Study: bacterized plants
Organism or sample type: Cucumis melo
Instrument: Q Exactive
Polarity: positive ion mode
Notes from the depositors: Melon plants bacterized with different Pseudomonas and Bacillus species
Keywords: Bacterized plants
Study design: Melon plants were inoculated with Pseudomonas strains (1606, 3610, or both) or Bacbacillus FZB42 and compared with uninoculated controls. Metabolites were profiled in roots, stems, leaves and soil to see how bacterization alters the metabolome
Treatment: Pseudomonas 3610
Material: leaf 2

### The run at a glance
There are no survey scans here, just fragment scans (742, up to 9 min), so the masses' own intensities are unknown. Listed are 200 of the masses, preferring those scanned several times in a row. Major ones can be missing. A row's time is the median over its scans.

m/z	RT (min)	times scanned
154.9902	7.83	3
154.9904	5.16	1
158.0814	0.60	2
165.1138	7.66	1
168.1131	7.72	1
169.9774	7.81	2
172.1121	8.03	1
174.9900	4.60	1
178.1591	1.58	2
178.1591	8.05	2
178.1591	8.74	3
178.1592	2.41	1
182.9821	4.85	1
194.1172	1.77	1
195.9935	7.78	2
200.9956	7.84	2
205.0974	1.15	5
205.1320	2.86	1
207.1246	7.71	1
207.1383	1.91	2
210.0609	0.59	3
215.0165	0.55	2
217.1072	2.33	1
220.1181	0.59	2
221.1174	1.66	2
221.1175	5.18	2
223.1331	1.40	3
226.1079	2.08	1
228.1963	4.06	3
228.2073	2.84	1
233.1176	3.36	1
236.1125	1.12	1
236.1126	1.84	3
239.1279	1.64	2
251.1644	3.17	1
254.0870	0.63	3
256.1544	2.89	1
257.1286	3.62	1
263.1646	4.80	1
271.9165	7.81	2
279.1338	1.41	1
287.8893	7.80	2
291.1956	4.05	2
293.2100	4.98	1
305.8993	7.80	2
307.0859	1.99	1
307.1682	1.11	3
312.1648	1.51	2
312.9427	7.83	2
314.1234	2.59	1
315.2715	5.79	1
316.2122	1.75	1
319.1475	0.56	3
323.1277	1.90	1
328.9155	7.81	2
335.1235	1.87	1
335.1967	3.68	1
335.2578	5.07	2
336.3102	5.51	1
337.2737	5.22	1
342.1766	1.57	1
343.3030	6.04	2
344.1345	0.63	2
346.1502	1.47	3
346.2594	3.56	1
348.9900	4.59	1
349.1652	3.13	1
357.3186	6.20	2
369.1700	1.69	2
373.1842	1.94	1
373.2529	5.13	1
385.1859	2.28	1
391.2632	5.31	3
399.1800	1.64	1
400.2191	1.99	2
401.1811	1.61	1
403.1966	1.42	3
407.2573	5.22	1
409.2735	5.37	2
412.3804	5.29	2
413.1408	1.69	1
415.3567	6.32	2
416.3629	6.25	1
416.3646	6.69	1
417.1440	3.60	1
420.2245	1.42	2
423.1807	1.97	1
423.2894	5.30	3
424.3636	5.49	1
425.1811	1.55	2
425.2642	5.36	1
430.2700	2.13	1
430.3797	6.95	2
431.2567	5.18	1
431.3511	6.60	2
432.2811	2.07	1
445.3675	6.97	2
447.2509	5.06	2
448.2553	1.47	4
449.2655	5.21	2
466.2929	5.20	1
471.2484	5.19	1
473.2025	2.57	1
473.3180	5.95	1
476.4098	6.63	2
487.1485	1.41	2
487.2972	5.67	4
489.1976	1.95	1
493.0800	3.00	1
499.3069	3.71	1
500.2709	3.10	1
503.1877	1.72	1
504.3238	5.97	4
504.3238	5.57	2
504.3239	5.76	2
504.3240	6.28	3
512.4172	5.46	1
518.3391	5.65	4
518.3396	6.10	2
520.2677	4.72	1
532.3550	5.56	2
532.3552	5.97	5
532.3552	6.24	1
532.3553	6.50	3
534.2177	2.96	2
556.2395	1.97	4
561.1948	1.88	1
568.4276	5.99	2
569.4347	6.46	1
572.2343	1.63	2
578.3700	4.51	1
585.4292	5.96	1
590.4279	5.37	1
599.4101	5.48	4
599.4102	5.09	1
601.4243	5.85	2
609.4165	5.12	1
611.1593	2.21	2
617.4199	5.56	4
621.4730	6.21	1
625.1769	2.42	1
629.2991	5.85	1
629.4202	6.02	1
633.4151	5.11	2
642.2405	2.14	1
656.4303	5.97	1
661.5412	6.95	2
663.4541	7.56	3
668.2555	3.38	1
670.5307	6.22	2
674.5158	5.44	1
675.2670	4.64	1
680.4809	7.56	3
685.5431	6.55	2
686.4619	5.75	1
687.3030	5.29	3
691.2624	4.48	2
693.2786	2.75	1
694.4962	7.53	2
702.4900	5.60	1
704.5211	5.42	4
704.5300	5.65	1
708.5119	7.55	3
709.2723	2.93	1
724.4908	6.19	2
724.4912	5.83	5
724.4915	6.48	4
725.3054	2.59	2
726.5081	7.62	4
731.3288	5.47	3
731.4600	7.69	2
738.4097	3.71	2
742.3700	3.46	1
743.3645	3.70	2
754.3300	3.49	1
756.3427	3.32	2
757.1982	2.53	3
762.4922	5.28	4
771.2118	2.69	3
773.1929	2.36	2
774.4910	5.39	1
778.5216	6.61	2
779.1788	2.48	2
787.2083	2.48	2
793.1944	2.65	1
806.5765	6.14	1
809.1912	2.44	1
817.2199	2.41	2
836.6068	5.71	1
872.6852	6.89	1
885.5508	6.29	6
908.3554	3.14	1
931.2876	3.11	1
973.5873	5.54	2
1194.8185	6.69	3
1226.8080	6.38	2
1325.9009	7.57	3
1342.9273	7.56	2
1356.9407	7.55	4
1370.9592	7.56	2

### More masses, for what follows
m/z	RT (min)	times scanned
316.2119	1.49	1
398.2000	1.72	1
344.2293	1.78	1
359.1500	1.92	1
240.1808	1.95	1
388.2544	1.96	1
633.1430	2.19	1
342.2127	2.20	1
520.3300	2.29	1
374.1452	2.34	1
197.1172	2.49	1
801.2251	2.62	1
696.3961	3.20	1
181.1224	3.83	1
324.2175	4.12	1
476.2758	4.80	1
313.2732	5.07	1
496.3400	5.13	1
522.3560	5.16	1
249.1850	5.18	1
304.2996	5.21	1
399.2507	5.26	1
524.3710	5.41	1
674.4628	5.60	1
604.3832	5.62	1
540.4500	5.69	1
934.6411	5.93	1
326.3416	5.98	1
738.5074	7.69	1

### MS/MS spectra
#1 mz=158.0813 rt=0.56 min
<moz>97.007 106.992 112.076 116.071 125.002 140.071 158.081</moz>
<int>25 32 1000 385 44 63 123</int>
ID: C7H11NO3, seen as [M+H]+; assigned to N-acetylproline, CC(=O)N1CCCC1C(=O)O. (p = 0.92). Class: Carboxylic acids and derivatives.
Annotated peaks:
m/z 112.076 C6H10NO+
m/z 116.071 C5H10NO2+
m/z 140.071 C7H10NO2+
m/z 158.081 C7H12NO3+ precursor
Structure candidates for C7H11NO3 [M+H]+, most likely first:
92% N-acetylproline, CC(=O)N1CCCC1C(=O)O
8% none of these

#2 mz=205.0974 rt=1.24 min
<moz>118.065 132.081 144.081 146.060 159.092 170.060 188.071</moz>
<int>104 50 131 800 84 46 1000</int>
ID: C11H12N2O2, seen as [M+H]+. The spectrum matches Tryptophan, NC(Cc1c[nH]c2ccccc12)C(=O)O (MSI level 2). Ambiguous: O=C(O)CNCc1c[nH]c2ccccc12 fits too. Class: Indoles and derivatives.
Annotated peaks:
m/z 118.065 C8H8N+
m/z 132.081 C9H10N+
m/z 144.081 C10H10N+
m/z 146.060 C9H8NO+
m/z 159.092 C10H11N2+
m/z 170.060 C11H8NO+
m/z 188.071 C11H10NO2+

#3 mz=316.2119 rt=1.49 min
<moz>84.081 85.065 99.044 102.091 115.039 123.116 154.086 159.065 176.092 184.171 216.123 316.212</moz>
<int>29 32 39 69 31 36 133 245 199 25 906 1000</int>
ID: Tentatively COC(=O)CCC(=O)OCCN1C(C)(C)CC(O)CC1(C)C (C16H29NO5, [M+H]+). (p = 0.65).
Annotated peaks:
m/z 99.044 C5H7O2+
m/z 102.091 C5H12NO+
m/z 154.086 C8H12NO2+
m/z 159.065 C7H11O4+
m/z 176.092 C7H14NO4+
m/z 216.123 C10H18NO4+
m/z 316.212 C16H30NO5+ precursor
Structure candidates for C16H29NO5 [M+H]+, most likely first:
65% COC(=O)CCC(=O)OCCN1C(C)(C)CC(O)CC1(C)C
6% C=C(CC(=O)OC)OOCCN1C(C)(C)CC(O)CC1(C)C
3% COC(=O)CCC(=O)OCCN1C(C)(C)CCC(O)C1(C)C
26% none of these

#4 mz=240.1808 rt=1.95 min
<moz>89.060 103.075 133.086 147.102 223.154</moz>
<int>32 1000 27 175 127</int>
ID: C10H22O5, seen as [M+NH4]+; assigned to Tetraglyme, COCCOCCOCCOCCOC. (p = 0.97). Class: Organooxygen compounds.
Annotated peaks:
m/z 103.075 C5H11O2+
m/z 147.102 C7H15O3+
m/z 223.154 C10H23O5+
Structure candidates for C10H22O5 [M+NH4]+, most likely first:
97% Tetraglyme, COCCOCCOCCOCCOC
3% none of these

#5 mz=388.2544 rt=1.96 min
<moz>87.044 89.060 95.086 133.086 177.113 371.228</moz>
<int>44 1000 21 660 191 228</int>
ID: C16H34O9, seen as [M+NH4]+; assigned to Octaethylene glycol, OCCOCCOCCOCCOCCOCCOCCOCCO. (p = 0.91). Class: Organooxygen compounds.
Annotated peaks:
m/z 87.044 C4H7O2+
m/z 89.060 C4H9O2+
m/z 133.086 C6H13O3+
m/z 177.113 C8H17O4+
m/z 371.228 C16H35O9+
Structure candidates for C16H34O9 [M+NH4]+, most likely first:
91% Octaethylene glycol, OCCOCCOCCOCCOCCOCCOCCOCCO
9% none of these

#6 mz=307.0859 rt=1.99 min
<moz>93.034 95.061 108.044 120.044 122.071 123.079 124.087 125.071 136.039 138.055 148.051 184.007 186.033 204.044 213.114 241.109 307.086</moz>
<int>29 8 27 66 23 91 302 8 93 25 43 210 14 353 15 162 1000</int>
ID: Likely Cc1cc(C)nc(NS(=O)(=O)c2ccc(NC=O)cc2)n1 (C13H14N4O3S, [M+H]+). (p = 0.73). Class: Benzene and substituted derivatives.
Annotated peaks:
m/z 93.034 C6H5O+
m/z 108.044 C6H6NO+
m/z 120.044 C7H6NO+
m/z 122.071 C6H8N3+
m/z 123.079 C6H9N3+•
m/z 124.087 C6H10N3+
m/z 136.039 C7H6NO2+
m/z 138.055 C7H8NO2+
m/z 148.051 C7H6N3O+
m/z 184.007 C7H6NO3S+
m/z 186.033 C6H8N3O2S+
m/z 204.044 C6H10N3O3S+
m/z 213.114 C12H13N4+
m/z 241.109 C13H13N4O+
m/z 307.086 C13H15N4O3S+ precursor
Structure candidates for C13H14N4O3S [M+H]+, most likely first:
73% Cc1cc(C)nc(NS(=O)(=O)c2ccc(NC=O)cc2)n1
27% none of these

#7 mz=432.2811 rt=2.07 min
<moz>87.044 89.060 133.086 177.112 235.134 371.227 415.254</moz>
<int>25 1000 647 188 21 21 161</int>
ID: Likely Nonaethylene glycol, OCCOCCOCCOCCOCCOCCOCCOCCOCCO (C18H38O10, [M+NH4]+). (p = 0.88). Class: Organooxygen compounds.
Annotated peaks:
m/z 89.060 C4H9O2+
m/z 133.086 C6H13O3+
m/z 177.112 C8H17O4+
m/z 415.254 C18H39O10+
Structure candidates for C18H38O10 [M+NH4]+, most likely first:
88% Nonaethylene glycol, OCCOCCOCCOCCOCCOCCOCCOCCOCCO
12% none of these

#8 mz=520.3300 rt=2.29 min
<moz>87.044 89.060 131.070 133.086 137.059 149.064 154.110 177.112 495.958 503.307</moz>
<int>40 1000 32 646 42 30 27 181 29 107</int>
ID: [M+NH4]+, C22H46O12, OCCOCCOCCOCCOCCOCCOCCOCCOCCOCCOCCO, undecaethylene glycol [level 2]. Compound class: Organic oxygen compounds > Organooxygen compounds.
Annotated peaks:
m/z 87.044 C4H7O2+
m/z 89.060 C4H9O2+
m/z 131.070 C6H11O3+
m/z 133.086 C6H13O3+
m/z 177.112 C8H17O4+
m/z 503.307 C22H47O12+

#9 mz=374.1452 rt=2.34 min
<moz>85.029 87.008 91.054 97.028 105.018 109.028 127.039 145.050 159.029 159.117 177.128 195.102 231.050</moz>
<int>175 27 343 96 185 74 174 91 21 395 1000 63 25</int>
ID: Tentatively O=C(O)CC(=O)OCC1OC(OCc2ccccc2)C(O)C(O)C1O or a related isomer (C16H20O9, [M+NH4]+). (p = 0.64).
Annotated peaks:
m/z 85.029 C4H5O2+
m/z 91.054 C7H7+
m/z 97.028 C5H5O2+
m/z 105.018 C3H5O4+
m/z 109.028 C6H5O2+
m/z 127.039 C6H7O3+
m/z 145.050 C6H9O4+
m/z 159.117 C12H15+
m/z 177.128 C12H17O+
m/z 195.102 C11H15O3+

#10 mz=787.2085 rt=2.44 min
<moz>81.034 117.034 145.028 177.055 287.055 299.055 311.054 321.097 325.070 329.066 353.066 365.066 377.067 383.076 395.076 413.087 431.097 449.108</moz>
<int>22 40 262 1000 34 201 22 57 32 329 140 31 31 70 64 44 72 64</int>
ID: COc1cc(C=CC(=O)OCC2OC(OC3C(c4c(O)cc5oc(-c6ccc(O)c(O)c6)cc(=O)c5c4O)OC(CO)C(O)C3O)C(O)C(O)C2O)ccc1O or a close isomer (C37H38O19, [M+H]+). (p = 0.99). Class: Flavonoids.
Annotated peaks:
m/z 117.034 C8H5O+
m/z 145.028 C9H5O2+
m/z 177.055 C10H9O3+
m/z 299.055 C16H11O6+
m/z 321.097 C16H17O7+
m/z 329.066 C17H13O7+
m/z 353.066 C19H13O7+
m/z 383.076 C20H15O8+
m/z 395.076 C21H15O8+
m/z 413.087 C21H17O9+
m/z 431.097 C21H19O10+
m/z 449.108 C21H21O11+
Structure candidates for C37H38O19 [M+H]+, most likely first:
19% COc1cc(C=CC(=O)OCC2OC(OC3C(c4c(O)cc5oc(-c6ccc(O)c(O)c6)cc(=O)c5c4O)OC(CO)C(O)C3O)C(O)C(O)C2O)ccc1O
8% 7-O-(6-feruoylglucosyl)isoorientin, COc1cc(C=CC(=O)OCC2OC(Oc3cc4oc(-c5ccc(O)c(O)c5)cc(=O)c4c(O)c3C3OC(CO)C(O)C(O)C3O)C(O)C(O)C2O)ccc1O
73% none of these

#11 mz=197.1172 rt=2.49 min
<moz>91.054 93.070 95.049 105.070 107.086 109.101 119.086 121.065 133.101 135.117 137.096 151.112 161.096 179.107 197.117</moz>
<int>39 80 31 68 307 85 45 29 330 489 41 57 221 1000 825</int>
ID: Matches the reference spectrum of Loliolide. Formula C11H16O3, ion [M+H]+, structure CC1(C)CC(O)CC2(C)OC(=O)C=C12. Class: Organoheterocyclic compounds / Benzofurans.
Annotated peaks:
m/z 91.054 C7H7+
m/z 93.070 C7H9+
m/z 95.049 C6H7O+
m/z 105.070 C8H9+
m/z 107.086 C8H11+
m/z 109.101 C8H13+
m/z 119.086 C9H11+
m/z 121.065 C8H9O+
m/z 133.101 C10H13+
m/z 135.117 C10H15+
m/z 137.096 C9H13O+
m/z 151.112 C10H15O+
m/z 161.096 C11H13O+
m/z 179.107 C11H15O2+
m/z 197.117 C11H17O3+ precursor

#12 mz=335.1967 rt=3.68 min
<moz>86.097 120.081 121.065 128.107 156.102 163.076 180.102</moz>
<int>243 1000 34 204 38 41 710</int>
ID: Tentatively COC(=O)C(Cc1ccccc1)NC(=O)C(CC(C)C)NC(C)=O or a related isomer (C18H26N2O4, [M+H]+). (p = 0.63). Class: Carboxylic acids and derivatives.
Annotated peaks:
m/z 86.097 C5H12N+
m/z 120.081 C8H10N+
m/z 128.107 C7H14NO+
m/z 163.076 C10H11O2+
m/z 180.102 C10H14NO2+

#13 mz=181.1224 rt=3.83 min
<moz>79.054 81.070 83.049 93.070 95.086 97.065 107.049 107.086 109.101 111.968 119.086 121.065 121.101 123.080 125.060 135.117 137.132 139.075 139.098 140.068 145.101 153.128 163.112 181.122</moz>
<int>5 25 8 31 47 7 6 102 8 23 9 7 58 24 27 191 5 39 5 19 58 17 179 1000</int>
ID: Level 2: Dihydroactinidiolide | C11H16O2 | [M+H]+ | CC1(C)CCCC2(C)OC(=O)C=C12. Belongs to Organoheterocyclic compounds / Benzofurans.
Annotated peaks:
m/z 81.070 C6H9+
m/z 93.070 C7H9+
m/z 95.086 C7H11+
m/z 107.086 C8H11+
m/z 109.101 C8H13+
m/z 119.086 C9H11+
m/z 121.101 C9H13+
m/z 123.080 C8H11O+
m/z 125.060 C7H9O2+
m/z 135.117 C10H15+
m/z 137.132 C10H17+
m/z 139.075 C8H11O2+
m/z 145.101 C11H13+
m/z 153.128 C10H17O+
m/z 163.112 C11H15O+
m/z 181.122 C11H17O2+ precursor

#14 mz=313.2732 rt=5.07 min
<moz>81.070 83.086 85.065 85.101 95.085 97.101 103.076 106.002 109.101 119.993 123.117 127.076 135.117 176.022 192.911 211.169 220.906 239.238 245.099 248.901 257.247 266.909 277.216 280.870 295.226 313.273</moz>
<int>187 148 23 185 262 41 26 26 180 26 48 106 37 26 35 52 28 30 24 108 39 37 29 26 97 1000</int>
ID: Probably MG 16:0, C19H38O4, as [M+H-H2O]+. (p = 0.70).
Annotated peaks:
m/z 81.070 C6H9+
m/z 83.086 C6H11+
m/z 85.065 C5H9O+
m/z 85.101 C6H13+
m/z 95.085 C7H11+
m/z 97.101 C7H13+
m/z 103.076 C5H11O2+
m/z 109.101 C8H13+
m/z 123.117 C9H15+
m/z 127.076 C7H11O2+
m/z 135.117 C10H15+
m/z 211.169 C13H23O2+
m/z 239.238 C16H31O+
m/z 257.247 C16H33O2+
m/z 313.273 C19H37O3+ precursor

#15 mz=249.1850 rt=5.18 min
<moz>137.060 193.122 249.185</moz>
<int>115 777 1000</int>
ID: Likely 3',5'-Bis(tert-butyl)-4'-hydroxyacetophenone, CC(=O)c1cc(C(C)(C)C)c(O)c(C(C)(C)C)c1 (C16H24O2, [M+H]+). (p = 0.86).
Annotated peaks:
m/z 137.060 C8H9O2+
m/z 193.122 C12H17O2+
m/z 249.185 C16H25O2+ precursor
Structure candidates for C16H24O2 [M+H]+, most likely first:
86% 3',5'-Bis(tert-butyl)-4'-hydroxyacetophenone, CC(=O)c1cc(C(C)(C)C)c(O)c(C(C)(C)C)c1
4% 1-(3,5-dibutyl-4-hydroxyphenyl)ethanone, CCCCc1cc(C(C)=O)cc(CCCC)c1O
10% none of these

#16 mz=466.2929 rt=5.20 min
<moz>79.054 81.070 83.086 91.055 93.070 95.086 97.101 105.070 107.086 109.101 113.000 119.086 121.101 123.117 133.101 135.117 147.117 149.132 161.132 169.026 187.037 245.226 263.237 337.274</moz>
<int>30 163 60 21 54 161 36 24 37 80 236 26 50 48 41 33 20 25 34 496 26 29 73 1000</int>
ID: Tentatively CCCCCC=CCC=CCCCCCCCC(=O)OCC(O)COP(=O)(O)OC or a related isomer (C22H41O7P, [M+NH4]+). (p = 0.52). Class: Glycerophospholipids.
Annotated peaks:
m/z 81.070 C6H9+
m/z 83.086 C6H11+
m/z 93.070 C7H9+
m/z 95.086 C7H11+
m/z 109.101 C8H13+
m/z 113.000 CH6O4P+
m/z 121.101 C9H13+
m/z 123.117 C9H15+
m/z 133.101 C10H13+
m/z 169.026 C4H10O5P+
m/z 263.237 C18H31O+
m/z 337.274 C21H37O3+

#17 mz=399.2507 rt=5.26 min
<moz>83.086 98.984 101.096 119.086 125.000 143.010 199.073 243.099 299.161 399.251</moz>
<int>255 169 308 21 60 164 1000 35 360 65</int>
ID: Level 2: Tri(butoxyethyl)phosphate | C18H39O7P | [M+H]+ | CCCCOCCOP(=O)(OCCOCCCC)OCCOCCCC A positional isomer or stereoisomer could give the same spectrum. Compound class: Organic phosphoric acids and derivatives.
Annotated peaks:
m/z 83.086 C6H11+
m/z 98.984 H4O4P+
m/z 101.096 C6H13O+
m/z 125.000 C2H6O4P+
m/z 143.010 C2H8O5P+
m/z 199.073 C6H16O5P+
m/z 243.099 C8H20O6P+
m/z 299.161 C12H28O6P+
m/z 399.251 C18H40O7P+ precursor

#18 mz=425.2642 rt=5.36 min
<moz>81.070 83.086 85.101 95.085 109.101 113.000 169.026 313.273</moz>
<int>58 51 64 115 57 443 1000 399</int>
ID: Tentatively CCCCCCCCCCCCCCCC(=O)OCC(O)COP(=O)(O)OC or a related isomer (C20H41O7P, [M+H]+). (p = 0.62). Class: Glycerophospholipids.
Annotated peaks:
m/z 81.070 C6H9+
m/z 83.086 C6H11+
m/z 85.101 C6H13+
m/z 95.085 C7H11+
m/z 109.101 C8H13+
m/z 113.000 CH6O4P+
m/z 169.026 C4H10O5P+
m/z 313.273 C19H37O3+

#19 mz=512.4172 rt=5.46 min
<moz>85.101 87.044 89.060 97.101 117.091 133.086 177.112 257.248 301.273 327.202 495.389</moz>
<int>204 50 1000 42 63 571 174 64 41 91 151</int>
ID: Likely Dodecylheptaglycol, CCCCCCCCCCCCOCCOCCOCCOCCOCCOCCOCCO or a close isomer (C26H54O8, [M+NH4]+). (p = 0.70). Class: Organooxygen compounds.
Annotated peaks:
m/z 85.101 C6H13+
m/z 87.044 C4H7O2+
m/z 89.060 C4H9O2+
m/z 97.101 C7H13+
m/z 117.091 C6H13O2+
m/z 133.086 C6H13O3+
m/z 177.112 C8H17O4+
m/z 257.248 C16H33O2+
m/z 327.202 C14H31O8+
m/z 495.389 C26H55O8+

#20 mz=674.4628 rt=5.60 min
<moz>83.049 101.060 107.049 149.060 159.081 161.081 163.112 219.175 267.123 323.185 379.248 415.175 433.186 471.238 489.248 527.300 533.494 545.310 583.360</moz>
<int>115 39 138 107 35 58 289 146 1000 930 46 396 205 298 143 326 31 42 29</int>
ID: Likely CC(C)(C)c1cc(CCC(=O)OCC(CO)(CO)COC(=O)CCc2cc(C(C)(C)C)c(O)c(C(C)(C)C)c2)cc(C(C)(C)C)c1O (C39H60O8, [M+NH4]+). (p = 0.77). Class: Benzene and substituted derivatives.
Annotated peaks:
m/z 83.049 C5H7O+
m/z 107.049 C7H7O+ hydroxybenzyl
m/z 149.060 C9H9O2+
m/z 161.081 C7H13O4+
m/z 163.112 C11H15O+
m/z 219.175 C15H23O+
m/z 267.123 C14H19O5+
m/z 323.185 C18H27O5+
m/z 379.248 C22H35O5+
m/z 433.186 C23H29O8+
m/z 489.248 C27H37O8+
m/z 545.310 C31H45O8+
Structure candidates for C39H60O8 [M+NH4]+, most likely first:
77% CC(C)(C)c1cc(CCC(=O)OCC(CO)(CO)COC(=O)CCc2cc(C(C)(C)C)c(O)c(C(C)(C)C)c2)cc(C(C)(C)C)c1O
23% none of these

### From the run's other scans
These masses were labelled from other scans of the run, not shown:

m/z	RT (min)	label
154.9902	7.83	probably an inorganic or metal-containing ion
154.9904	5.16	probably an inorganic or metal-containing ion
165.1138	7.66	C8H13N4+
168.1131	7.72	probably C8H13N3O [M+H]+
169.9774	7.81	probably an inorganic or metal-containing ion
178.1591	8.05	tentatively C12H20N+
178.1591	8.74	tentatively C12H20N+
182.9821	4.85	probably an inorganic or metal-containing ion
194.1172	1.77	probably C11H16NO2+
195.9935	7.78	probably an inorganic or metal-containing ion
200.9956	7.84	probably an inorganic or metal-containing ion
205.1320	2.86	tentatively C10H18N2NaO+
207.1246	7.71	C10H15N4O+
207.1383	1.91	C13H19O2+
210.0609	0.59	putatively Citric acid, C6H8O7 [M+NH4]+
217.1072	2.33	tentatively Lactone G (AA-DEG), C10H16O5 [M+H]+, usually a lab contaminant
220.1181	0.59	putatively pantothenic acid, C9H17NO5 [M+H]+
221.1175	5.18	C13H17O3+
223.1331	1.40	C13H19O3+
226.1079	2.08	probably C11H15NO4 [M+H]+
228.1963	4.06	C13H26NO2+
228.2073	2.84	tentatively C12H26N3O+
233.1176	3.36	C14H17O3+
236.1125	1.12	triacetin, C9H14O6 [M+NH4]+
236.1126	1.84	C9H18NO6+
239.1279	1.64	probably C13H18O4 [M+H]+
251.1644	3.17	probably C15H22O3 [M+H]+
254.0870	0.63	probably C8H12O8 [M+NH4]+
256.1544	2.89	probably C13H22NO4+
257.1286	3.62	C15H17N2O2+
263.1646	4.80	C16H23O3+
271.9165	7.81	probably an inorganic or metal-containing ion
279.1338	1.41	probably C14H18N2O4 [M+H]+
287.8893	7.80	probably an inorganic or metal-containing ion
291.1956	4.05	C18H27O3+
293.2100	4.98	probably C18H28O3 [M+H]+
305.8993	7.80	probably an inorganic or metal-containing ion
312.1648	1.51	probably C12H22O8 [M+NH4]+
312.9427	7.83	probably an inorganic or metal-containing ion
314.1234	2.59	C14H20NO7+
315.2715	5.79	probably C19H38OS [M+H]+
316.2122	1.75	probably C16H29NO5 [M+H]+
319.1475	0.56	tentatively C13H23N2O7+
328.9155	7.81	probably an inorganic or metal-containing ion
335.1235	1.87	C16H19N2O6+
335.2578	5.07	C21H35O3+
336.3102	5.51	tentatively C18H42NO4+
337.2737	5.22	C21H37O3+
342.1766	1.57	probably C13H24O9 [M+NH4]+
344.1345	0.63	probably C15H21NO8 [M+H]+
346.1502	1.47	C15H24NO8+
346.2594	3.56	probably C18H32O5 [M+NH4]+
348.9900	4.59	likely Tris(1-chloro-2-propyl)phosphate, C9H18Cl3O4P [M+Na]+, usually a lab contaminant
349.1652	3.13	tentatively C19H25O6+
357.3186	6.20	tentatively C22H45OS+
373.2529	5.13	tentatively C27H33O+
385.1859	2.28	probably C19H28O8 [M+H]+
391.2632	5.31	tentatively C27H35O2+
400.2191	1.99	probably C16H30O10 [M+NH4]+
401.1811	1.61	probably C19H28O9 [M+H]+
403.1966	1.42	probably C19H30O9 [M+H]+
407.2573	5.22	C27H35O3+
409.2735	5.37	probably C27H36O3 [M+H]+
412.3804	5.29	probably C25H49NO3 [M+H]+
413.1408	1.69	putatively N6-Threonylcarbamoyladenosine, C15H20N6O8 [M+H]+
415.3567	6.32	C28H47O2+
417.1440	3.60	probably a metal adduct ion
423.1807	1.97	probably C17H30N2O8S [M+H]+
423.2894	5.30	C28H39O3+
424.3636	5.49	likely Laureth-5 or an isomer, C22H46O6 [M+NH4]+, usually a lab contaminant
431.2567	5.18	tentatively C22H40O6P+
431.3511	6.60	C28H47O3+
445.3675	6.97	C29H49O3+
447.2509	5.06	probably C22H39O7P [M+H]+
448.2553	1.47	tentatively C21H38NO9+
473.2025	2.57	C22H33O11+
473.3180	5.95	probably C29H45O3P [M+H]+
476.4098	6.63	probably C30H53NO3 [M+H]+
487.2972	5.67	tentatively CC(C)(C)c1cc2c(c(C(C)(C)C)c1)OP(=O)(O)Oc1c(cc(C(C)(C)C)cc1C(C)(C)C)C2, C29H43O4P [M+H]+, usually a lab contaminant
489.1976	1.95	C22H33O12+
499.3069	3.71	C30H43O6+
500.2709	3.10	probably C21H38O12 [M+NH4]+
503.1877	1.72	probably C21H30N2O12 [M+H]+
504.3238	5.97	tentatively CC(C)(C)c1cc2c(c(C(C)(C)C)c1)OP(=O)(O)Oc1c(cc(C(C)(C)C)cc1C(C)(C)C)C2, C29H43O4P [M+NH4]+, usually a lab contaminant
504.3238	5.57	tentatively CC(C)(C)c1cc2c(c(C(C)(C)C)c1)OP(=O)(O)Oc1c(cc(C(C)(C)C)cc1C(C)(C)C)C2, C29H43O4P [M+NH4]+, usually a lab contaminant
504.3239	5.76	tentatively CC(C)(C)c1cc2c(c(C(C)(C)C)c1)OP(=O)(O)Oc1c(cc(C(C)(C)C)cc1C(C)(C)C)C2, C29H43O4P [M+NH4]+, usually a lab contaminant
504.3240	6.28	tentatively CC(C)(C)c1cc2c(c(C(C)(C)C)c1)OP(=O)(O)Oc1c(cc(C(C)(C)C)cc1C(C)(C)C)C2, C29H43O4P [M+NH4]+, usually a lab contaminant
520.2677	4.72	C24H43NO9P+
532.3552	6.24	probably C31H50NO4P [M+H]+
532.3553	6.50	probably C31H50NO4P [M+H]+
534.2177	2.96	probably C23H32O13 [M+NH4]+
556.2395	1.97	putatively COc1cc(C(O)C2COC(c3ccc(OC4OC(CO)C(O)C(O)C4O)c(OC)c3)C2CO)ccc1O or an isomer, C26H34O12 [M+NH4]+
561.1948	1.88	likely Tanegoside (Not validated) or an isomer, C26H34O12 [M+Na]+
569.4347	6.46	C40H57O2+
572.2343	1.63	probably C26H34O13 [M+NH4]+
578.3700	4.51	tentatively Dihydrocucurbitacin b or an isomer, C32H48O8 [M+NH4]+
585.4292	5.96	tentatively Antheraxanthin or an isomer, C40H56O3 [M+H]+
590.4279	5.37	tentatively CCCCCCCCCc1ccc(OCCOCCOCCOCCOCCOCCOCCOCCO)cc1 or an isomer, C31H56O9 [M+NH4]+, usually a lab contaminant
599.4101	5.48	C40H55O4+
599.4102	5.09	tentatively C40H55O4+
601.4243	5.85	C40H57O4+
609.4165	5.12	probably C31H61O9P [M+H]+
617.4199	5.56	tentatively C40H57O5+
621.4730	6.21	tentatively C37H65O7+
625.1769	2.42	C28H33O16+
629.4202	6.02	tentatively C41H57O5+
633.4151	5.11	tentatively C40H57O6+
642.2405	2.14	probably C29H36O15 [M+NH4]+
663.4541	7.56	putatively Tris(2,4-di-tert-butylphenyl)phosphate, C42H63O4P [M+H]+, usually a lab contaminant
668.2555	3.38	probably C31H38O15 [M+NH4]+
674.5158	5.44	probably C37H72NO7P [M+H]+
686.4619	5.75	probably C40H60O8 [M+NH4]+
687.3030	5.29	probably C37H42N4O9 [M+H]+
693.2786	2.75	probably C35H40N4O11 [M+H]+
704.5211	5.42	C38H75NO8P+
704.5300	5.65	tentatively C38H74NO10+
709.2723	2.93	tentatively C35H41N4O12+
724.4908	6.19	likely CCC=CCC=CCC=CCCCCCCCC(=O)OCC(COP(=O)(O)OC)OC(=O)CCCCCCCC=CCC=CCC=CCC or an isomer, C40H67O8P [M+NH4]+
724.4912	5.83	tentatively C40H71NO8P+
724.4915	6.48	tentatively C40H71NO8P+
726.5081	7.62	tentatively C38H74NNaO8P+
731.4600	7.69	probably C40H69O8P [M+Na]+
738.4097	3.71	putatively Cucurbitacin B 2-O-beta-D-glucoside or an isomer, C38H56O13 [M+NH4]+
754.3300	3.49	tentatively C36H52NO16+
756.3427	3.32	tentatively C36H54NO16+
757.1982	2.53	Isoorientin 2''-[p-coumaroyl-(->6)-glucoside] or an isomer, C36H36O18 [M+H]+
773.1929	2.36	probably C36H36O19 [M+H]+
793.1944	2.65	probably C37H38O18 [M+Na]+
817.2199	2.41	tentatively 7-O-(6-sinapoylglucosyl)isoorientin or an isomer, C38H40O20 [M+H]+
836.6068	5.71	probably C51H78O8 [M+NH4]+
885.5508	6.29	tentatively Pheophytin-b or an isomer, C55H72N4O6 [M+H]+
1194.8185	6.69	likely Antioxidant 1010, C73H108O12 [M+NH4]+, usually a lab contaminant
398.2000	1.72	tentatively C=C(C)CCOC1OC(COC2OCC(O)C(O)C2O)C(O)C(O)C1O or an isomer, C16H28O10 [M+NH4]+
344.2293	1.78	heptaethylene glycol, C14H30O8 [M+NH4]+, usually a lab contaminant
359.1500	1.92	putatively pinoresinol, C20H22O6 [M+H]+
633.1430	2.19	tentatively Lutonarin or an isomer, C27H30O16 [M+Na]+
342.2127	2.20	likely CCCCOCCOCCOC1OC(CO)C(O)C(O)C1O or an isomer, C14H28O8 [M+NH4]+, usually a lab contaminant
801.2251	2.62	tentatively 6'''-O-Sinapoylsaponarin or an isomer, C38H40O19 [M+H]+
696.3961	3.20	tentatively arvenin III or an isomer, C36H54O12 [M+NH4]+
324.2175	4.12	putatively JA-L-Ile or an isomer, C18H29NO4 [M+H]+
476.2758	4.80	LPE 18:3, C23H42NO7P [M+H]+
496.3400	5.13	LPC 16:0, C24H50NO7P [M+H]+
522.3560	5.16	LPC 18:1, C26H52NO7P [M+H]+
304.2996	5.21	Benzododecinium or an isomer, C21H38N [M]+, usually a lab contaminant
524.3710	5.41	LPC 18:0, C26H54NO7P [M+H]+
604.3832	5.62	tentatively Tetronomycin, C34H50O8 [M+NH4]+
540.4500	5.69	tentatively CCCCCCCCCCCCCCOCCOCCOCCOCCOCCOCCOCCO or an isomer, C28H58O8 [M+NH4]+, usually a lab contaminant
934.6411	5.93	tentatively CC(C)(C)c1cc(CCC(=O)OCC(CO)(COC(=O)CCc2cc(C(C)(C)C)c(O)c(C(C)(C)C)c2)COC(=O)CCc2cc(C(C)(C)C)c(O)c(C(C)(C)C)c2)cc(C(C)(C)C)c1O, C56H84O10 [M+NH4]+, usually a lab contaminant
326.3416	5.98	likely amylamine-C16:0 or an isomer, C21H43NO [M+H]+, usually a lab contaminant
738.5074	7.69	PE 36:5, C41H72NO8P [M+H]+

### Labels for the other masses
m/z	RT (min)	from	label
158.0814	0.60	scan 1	N-acetylproline, C7H11NO3 [M+H]+
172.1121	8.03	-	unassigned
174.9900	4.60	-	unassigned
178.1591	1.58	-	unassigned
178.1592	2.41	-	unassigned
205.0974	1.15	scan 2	putatively Tryptophan or an isomer, C11H12N2O2 [M+H]+
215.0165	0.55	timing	probably [M+Na]+ of the molecule that gives 210.0609 (putatively Citric acid)
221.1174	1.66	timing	probably [M+H-H2O]+ of the molecule that gives 239.1279 (C13H18O4)
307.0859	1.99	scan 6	likely Cc1cc(C)nc(NS(=O)(=O)c2ccc(NC=O)cc2)n1, C13H14N4O3S [M+H]+
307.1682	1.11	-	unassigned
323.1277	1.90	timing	probably [M+H-2H2O]+ of the molecule that gives 359.1500 (putatively pinoresinol)
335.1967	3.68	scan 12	tentatively COC(=O)C(Cc1ccccc1)NC(=O)C(CC(C)C)NC(C)=O or an isomer, C18H26N2O4 [M+H]+
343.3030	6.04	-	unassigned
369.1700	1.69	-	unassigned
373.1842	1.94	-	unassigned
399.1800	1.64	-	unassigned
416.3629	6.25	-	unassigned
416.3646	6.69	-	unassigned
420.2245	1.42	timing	probably [M+NH4]+ of the molecule that gives 403.1966 (C19H30O9)
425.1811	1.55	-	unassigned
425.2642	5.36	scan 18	tentatively CCCCCCCCCCCCCCCC(=O)OCC(O)COP(=O)(O)OC or an isomer, C20H41O7P [M+H]+
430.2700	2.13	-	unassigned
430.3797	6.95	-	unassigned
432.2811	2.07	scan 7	likely Nonaethylene glycol, C18H38O10 [M+NH4]+, usually a lab contaminant
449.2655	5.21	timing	probably [M+H]+ of the molecule that gives 466.2929 (tentatively CCCCCC=CCC=CCCCCCCCC(=O)OCC(O)COP(=O)(O)OC or an isomer)
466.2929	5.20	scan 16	tentatively CCCCCC=CCC=CCCCCCCCC(=O)OCC(O)COP(=O)(O)OC or an isomer, C22H41O7P [M+NH4]+
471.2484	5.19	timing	probably [M+Na]+ of the molecule that gives 466.2929 (tentatively CCCCCC=CCC=CCCCCCCCC(=O)OCC(O)COP(=O)(O)OC or an isomer)
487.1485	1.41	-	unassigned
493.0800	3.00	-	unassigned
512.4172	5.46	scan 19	likely Dodecylheptaglycol or an isomer, C26H54O8 [M+NH4]+, usually a lab contaminant
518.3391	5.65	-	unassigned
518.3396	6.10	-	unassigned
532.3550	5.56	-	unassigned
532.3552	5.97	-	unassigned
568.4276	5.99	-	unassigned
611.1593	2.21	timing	probably [M+H]+ of the molecule that gives 633.1430 (tentatively Lutonarin or an isomer)
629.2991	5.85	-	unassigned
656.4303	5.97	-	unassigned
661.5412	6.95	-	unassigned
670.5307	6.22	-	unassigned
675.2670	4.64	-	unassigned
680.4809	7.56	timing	probably [M+NH4]+ of the molecule that gives 663.4541 (putatively Tris(2,4-di-tert-butylphenyl)phosphate), usually a lab contaminant
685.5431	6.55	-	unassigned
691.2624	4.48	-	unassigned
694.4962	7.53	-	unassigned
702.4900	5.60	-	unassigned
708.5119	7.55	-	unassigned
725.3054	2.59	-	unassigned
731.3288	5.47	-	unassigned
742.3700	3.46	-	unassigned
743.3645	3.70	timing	probably [M+Na]+ of the molecule that gives 738.4097 (putatively Cucurbitacin B 2-O-beta-D-glucoside or an isomer)
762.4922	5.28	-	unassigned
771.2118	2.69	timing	probably [M+H]+ of the molecule that gives 793.1944 (C37H38O18)
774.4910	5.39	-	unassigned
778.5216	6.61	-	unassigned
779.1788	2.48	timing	probably [M+Na]+ of the molecule that gives 757.1982 (C36H36O18)
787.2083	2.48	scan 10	COc1cc(C=CC(=O)OCC2OC(OC3C(c4c(O)cc5oc(-c6ccc(O)c(O)c6)cc(=O)c5c4O)OC(CO)C(O)C3O)C(O)C(O)C2O)ccc1O or an isomer, C37H38O19 [M+H]+
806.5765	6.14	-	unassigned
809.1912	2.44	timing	probably [M+Na]+ of the molecule that gives 787.2083 (C37H38O19)
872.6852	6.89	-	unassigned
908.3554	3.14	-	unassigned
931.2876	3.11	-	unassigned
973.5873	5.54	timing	probably [2M+H]+ of the molecule that gives 504.3238 (C29H43O4P), usually a lab contaminant
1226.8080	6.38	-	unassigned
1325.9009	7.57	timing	probably [2M+H]+ of the molecule that gives 663.4541 (putatively Tris(2,4-di-tert-butylphenyl)phosphate), usually a lab contaminant
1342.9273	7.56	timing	probably [2M+NH4]+ of the molecule that gives 663.4541 (putatively Tris(2,4-di-tert-butylphenyl)phosphate), usually a lab contaminant
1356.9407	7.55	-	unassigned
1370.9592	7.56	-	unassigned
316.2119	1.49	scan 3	tentatively COC(=O)CCC(=O)OCCN1C(C)(C)CC(O)CC1(C)C, C16H29NO5 [M+H]+, usually a lab contaminant
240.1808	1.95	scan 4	Tetraglyme, C10H22O5 [M+NH4]+, usually a lab contaminant
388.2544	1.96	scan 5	Octaethylene glycol, C16H34O9 [M+NH4]+, usually a lab contaminant
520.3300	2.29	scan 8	putatively undecaethylene glycol, C22H46O12 [M+NH4]+, usually a lab contaminant
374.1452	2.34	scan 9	tentatively O=C(O)CC(=O)OCC1OC(OCc2ccccc2)C(O)C(O)C1O or an isomer, C16H20O9 [M+NH4]+
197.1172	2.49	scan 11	putatively Loliolide, C11H16O3 [M+H]+
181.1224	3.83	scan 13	putatively Dihydroactinidiolide, C11H16O2 [M+H]+
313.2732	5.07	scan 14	likely MG 16:0, C19H38O4 [M+H-H2O]+
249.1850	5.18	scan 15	likely 3',5'-Bis(tert-butyl)-4'-hydroxyacetophenone, C16H24O2 [M+H]+, usually a lab contaminant
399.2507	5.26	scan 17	putatively Tri(butoxyethyl)phosphate, C18H39O7P [M+H]+, usually a lab contaminant
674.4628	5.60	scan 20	likely CC(C)(C)c1cc(CCC(=O)OCC(CO)(CO)COC(=O)CCc2cc(C(C)(C)C)c(O)c(C(C)(C)C)c2)cc(C(C)(C)C)c1O, C39H60O8 [M+NH4]+, usually a lab contaminant

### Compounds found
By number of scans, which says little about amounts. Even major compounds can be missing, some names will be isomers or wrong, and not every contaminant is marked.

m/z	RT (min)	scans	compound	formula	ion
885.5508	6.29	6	tentatively Pheophytin-b or an isomer	C55H72N4O6	[M+H]+
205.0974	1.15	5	putatively Tryptophan or an isomer	C11H12N2O2	[M+H]+
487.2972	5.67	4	tentatively CC(C)(C)c1cc2c(c(C(C)(C)C)c1)OP(=O)(O)Oc1c(cc(C(C)(C)C)cc1C(C)(C)C)C2, usually a lab contaminant	C29H43O4P	[M+H]+
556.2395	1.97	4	putatively COc1cc(C(O)C2COC(c3ccc(OC4OC(CO)C(O)C(O)C4O)c(OC)c3)C2CO)ccc1O or an isomer	C26H34O12	[M+NH4]+
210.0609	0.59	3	putatively Citric acid	C6H8O7	[M+NH4]+
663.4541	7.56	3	putatively Tris(2,4-di-tert-butylphenyl)phosphate, usually a lab contaminant	C42H63O4P	[M+H]+
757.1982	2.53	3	Isoorientin 2''-[p-coumaroyl-(->6)-glucoside] or an isomer	C36H36O18	[M+H]+
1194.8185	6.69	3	likely Antioxidant 1010, usually a lab contaminant	C73H108O12	[M+NH4]+
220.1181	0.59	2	putatively pantothenic acid	C9H17NO5	[M+H]+
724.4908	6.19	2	likely CCC=CCC=CCC=CCCCCCCCC(=O)OCC(COP(=O)(O)OC)OC(=O)CCCCCCCC=CCC=CCC=CCC or an isomer	C40H67O8P	[M+NH4]+
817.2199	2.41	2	tentatively 7-O-(6-sinapoylglucosyl)isoorientin or an isomer	C38H40O20	[M+H]+
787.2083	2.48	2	COc1cc(C=CC(=O)OCC2OC(OC3C(c4c(O)cc5oc(-c6ccc(O)c(O)c6)cc(=O)c5c4O)OC(CO)C(O)C3O)C(O)C(O)C2O)ccc1O or an isomer	C37H38O19	[M+H]+
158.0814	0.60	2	N-acetylproline	C7H11NO3	[M+H]+
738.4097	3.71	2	putatively Cucurbitacin B 2-O-beta-D-glucoside or an isomer	C38H56O13	[M+NH4]+
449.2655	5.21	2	tentatively CCCCCC=CCC=CCCCCCCCC(=O)OCC(O)COP(=O)(O)OC or an isomer	C22H41O7P	probably [M+H]+
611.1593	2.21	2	tentatively Lutonarin or an isomer	C27H30O16	probably [M+H]+
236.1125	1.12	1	triacetin	C9H14O6	[M+NH4]+
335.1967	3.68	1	tentatively COC(=O)C(Cc1ccccc1)NC(=O)C(CC(C)C)NC(C)=O or an isomer	C18H26N2O4	[M+H]+
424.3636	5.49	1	likely Laureth-5 or an isomer, usually a lab contaminant	C22H46O6	[M+NH4]+
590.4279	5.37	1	tentatively CCCCCCCCCc1ccc(OCCOCCOCCOCCOCCOCCOCCOCCO)cc1 or an isomer, usually a lab contaminant	C31H56O9	[M+NH4]+
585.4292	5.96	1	tentatively Antheraxanthin or an isomer	C40H56O3	[M+H]+
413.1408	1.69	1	putatively N6-Threonylcarbamoyladenosine	C15H20N6O8	[M+H]+
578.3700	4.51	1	tentatively Dihydrocucurbitacin b or an isomer	C32H48O8	[M+NH4]+
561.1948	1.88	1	likely Tanegoside (Not validated) or an isomer	C26H34O12	[M+Na]+
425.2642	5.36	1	tentatively CCCCCCCCCCCCCCCC(=O)OCC(O)COP(=O)(O)OC or an isomer	C20H41O7P	[M+H]+
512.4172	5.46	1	likely Dodecylheptaglycol or an isomer, usually a lab contaminant	C26H54O8	[M+NH4]+
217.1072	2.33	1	tentatively Lactone G (AA-DEG), usually a lab contaminant	C10H16O5	[M+H]+
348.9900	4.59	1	likely Tris(1-chloro-2-propyl)phosphate, usually a lab contaminant	C9H18Cl3O4P	[M+Na]+
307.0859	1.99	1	likely Cc1cc(C)nc(NS(=O)(=O)c2ccc(NC=O)cc2)n1	C13H14N4O3S	[M+H]+
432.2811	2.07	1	likely Nonaethylene glycol, usually a lab contaminant	C18H38O10	[M+NH4]+
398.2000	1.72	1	tentatively C=C(C)CCOC1OC(COC2OCC(O)C(O)C2O)C(O)C(O)C1O or an isomer	C16H28O10	[M+NH4]+
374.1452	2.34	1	tentatively O=C(O)CC(=O)OCC1OC(OCc2ccccc2)C(O)C(O)C1O or an isomer	C16H20O9	[M+NH4]+
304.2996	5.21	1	Benzododecinium or an isomer, usually a lab contaminant	C21H38N	[M]+
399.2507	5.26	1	putatively Tri(butoxyethyl)phosphate, usually a lab contaminant	C18H39O7P	[M+H]+
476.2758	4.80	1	LPE 18:3	C23H42NO7P	[M+H]+
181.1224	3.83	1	putatively Dihydroactinidiolide	C11H16O2	[M+H]+
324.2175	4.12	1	putatively JA-L-Ile or an isomer	C18H29NO4	[M+H]+
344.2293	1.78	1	heptaethylene glycol, usually a lab contaminant	C14H30O8	[M+NH4]+
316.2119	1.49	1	tentatively COC(=O)CCC(=O)OCCN1C(C)(C)CC(O)CC1(C)C, usually a lab contaminant	C16H29NO5	[M+H]+
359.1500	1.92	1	putatively pinoresinol	C20H22O6	[M+H]+
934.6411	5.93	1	tentatively CC(C)(C)c1cc(CCC(=O)OCC(CO)(COC(=O)CCc2cc(C(C)(C)C)c(O)c(C(C)(C)C)c2)COC(=O)CCc2cc(C(C)(C)C)c(O)c(C(C)(C)C)c2)cc(C(C)(C)C)c1O, usually a lab contaminant	C56H84O10	[M+NH4]+
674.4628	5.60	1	likely CC(C)(C)c1cc(CCC(=O)OCC(CO)(CO)COC(=O)CCc2cc(C(C)(C)C)c(O)c(C(C)(C)C)c2)cc(C(C)(C)C)c1O, usually a lab contaminant	C39H60O8	[M+NH4]+
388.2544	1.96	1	Octaethylene glycol, usually a lab contaminant	C16H34O9	[M+NH4]+
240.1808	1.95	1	Tetraglyme, usually a lab contaminant	C10H22O5	[M+NH4]+
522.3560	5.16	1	LPC 18:1	C26H52NO7P	[M+H]+
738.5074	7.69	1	PE 36:5	C41H72NO8P	[M+H]+
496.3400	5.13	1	LPC 16:0	C24H50NO7P	[M+H]+
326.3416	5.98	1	likely amylamine-C16:0 or an isomer, usually a lab contaminant	C21H43NO	[M+H]+
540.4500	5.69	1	tentatively CCCCCCCCCCCCCCOCCOCCOCCOCCOCCOCCOCCO or an isomer, usually a lab contaminant	C28H58O8	[M+NH4]+
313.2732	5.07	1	likely MG 16:0	C19H38O4	[M+H-H2O]+
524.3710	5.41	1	LPC 18:0	C26H54NO7P	[M+H]+
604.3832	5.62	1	tentatively Tetronomycin	C34H50O8	[M+NH4]+
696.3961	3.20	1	tentatively arvenin III or an isomer	C36H54O12	[M+NH4]+
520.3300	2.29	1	putatively undecaethylene glycol, usually a lab contaminant	C22H46O12	[M+NH4]+
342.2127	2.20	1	likely CCCCOCCOCCOC1OC(CO)C(O)C(O)C1O or an isomer, usually a lab contaminant	C14H28O8	[M+NH4]+
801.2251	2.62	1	tentatively 6'''-O-Sinapoylsaponarin or an isomer	C38H40O19	[M+H]+
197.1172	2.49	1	putatively Loliolide	C11H16O3	[M+H]+
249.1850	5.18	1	likely 3',5'-Bis(tert-butyl)-4'-hydroxyacetophenone, usually a lab contaminant	C16H24O2	[M+H]+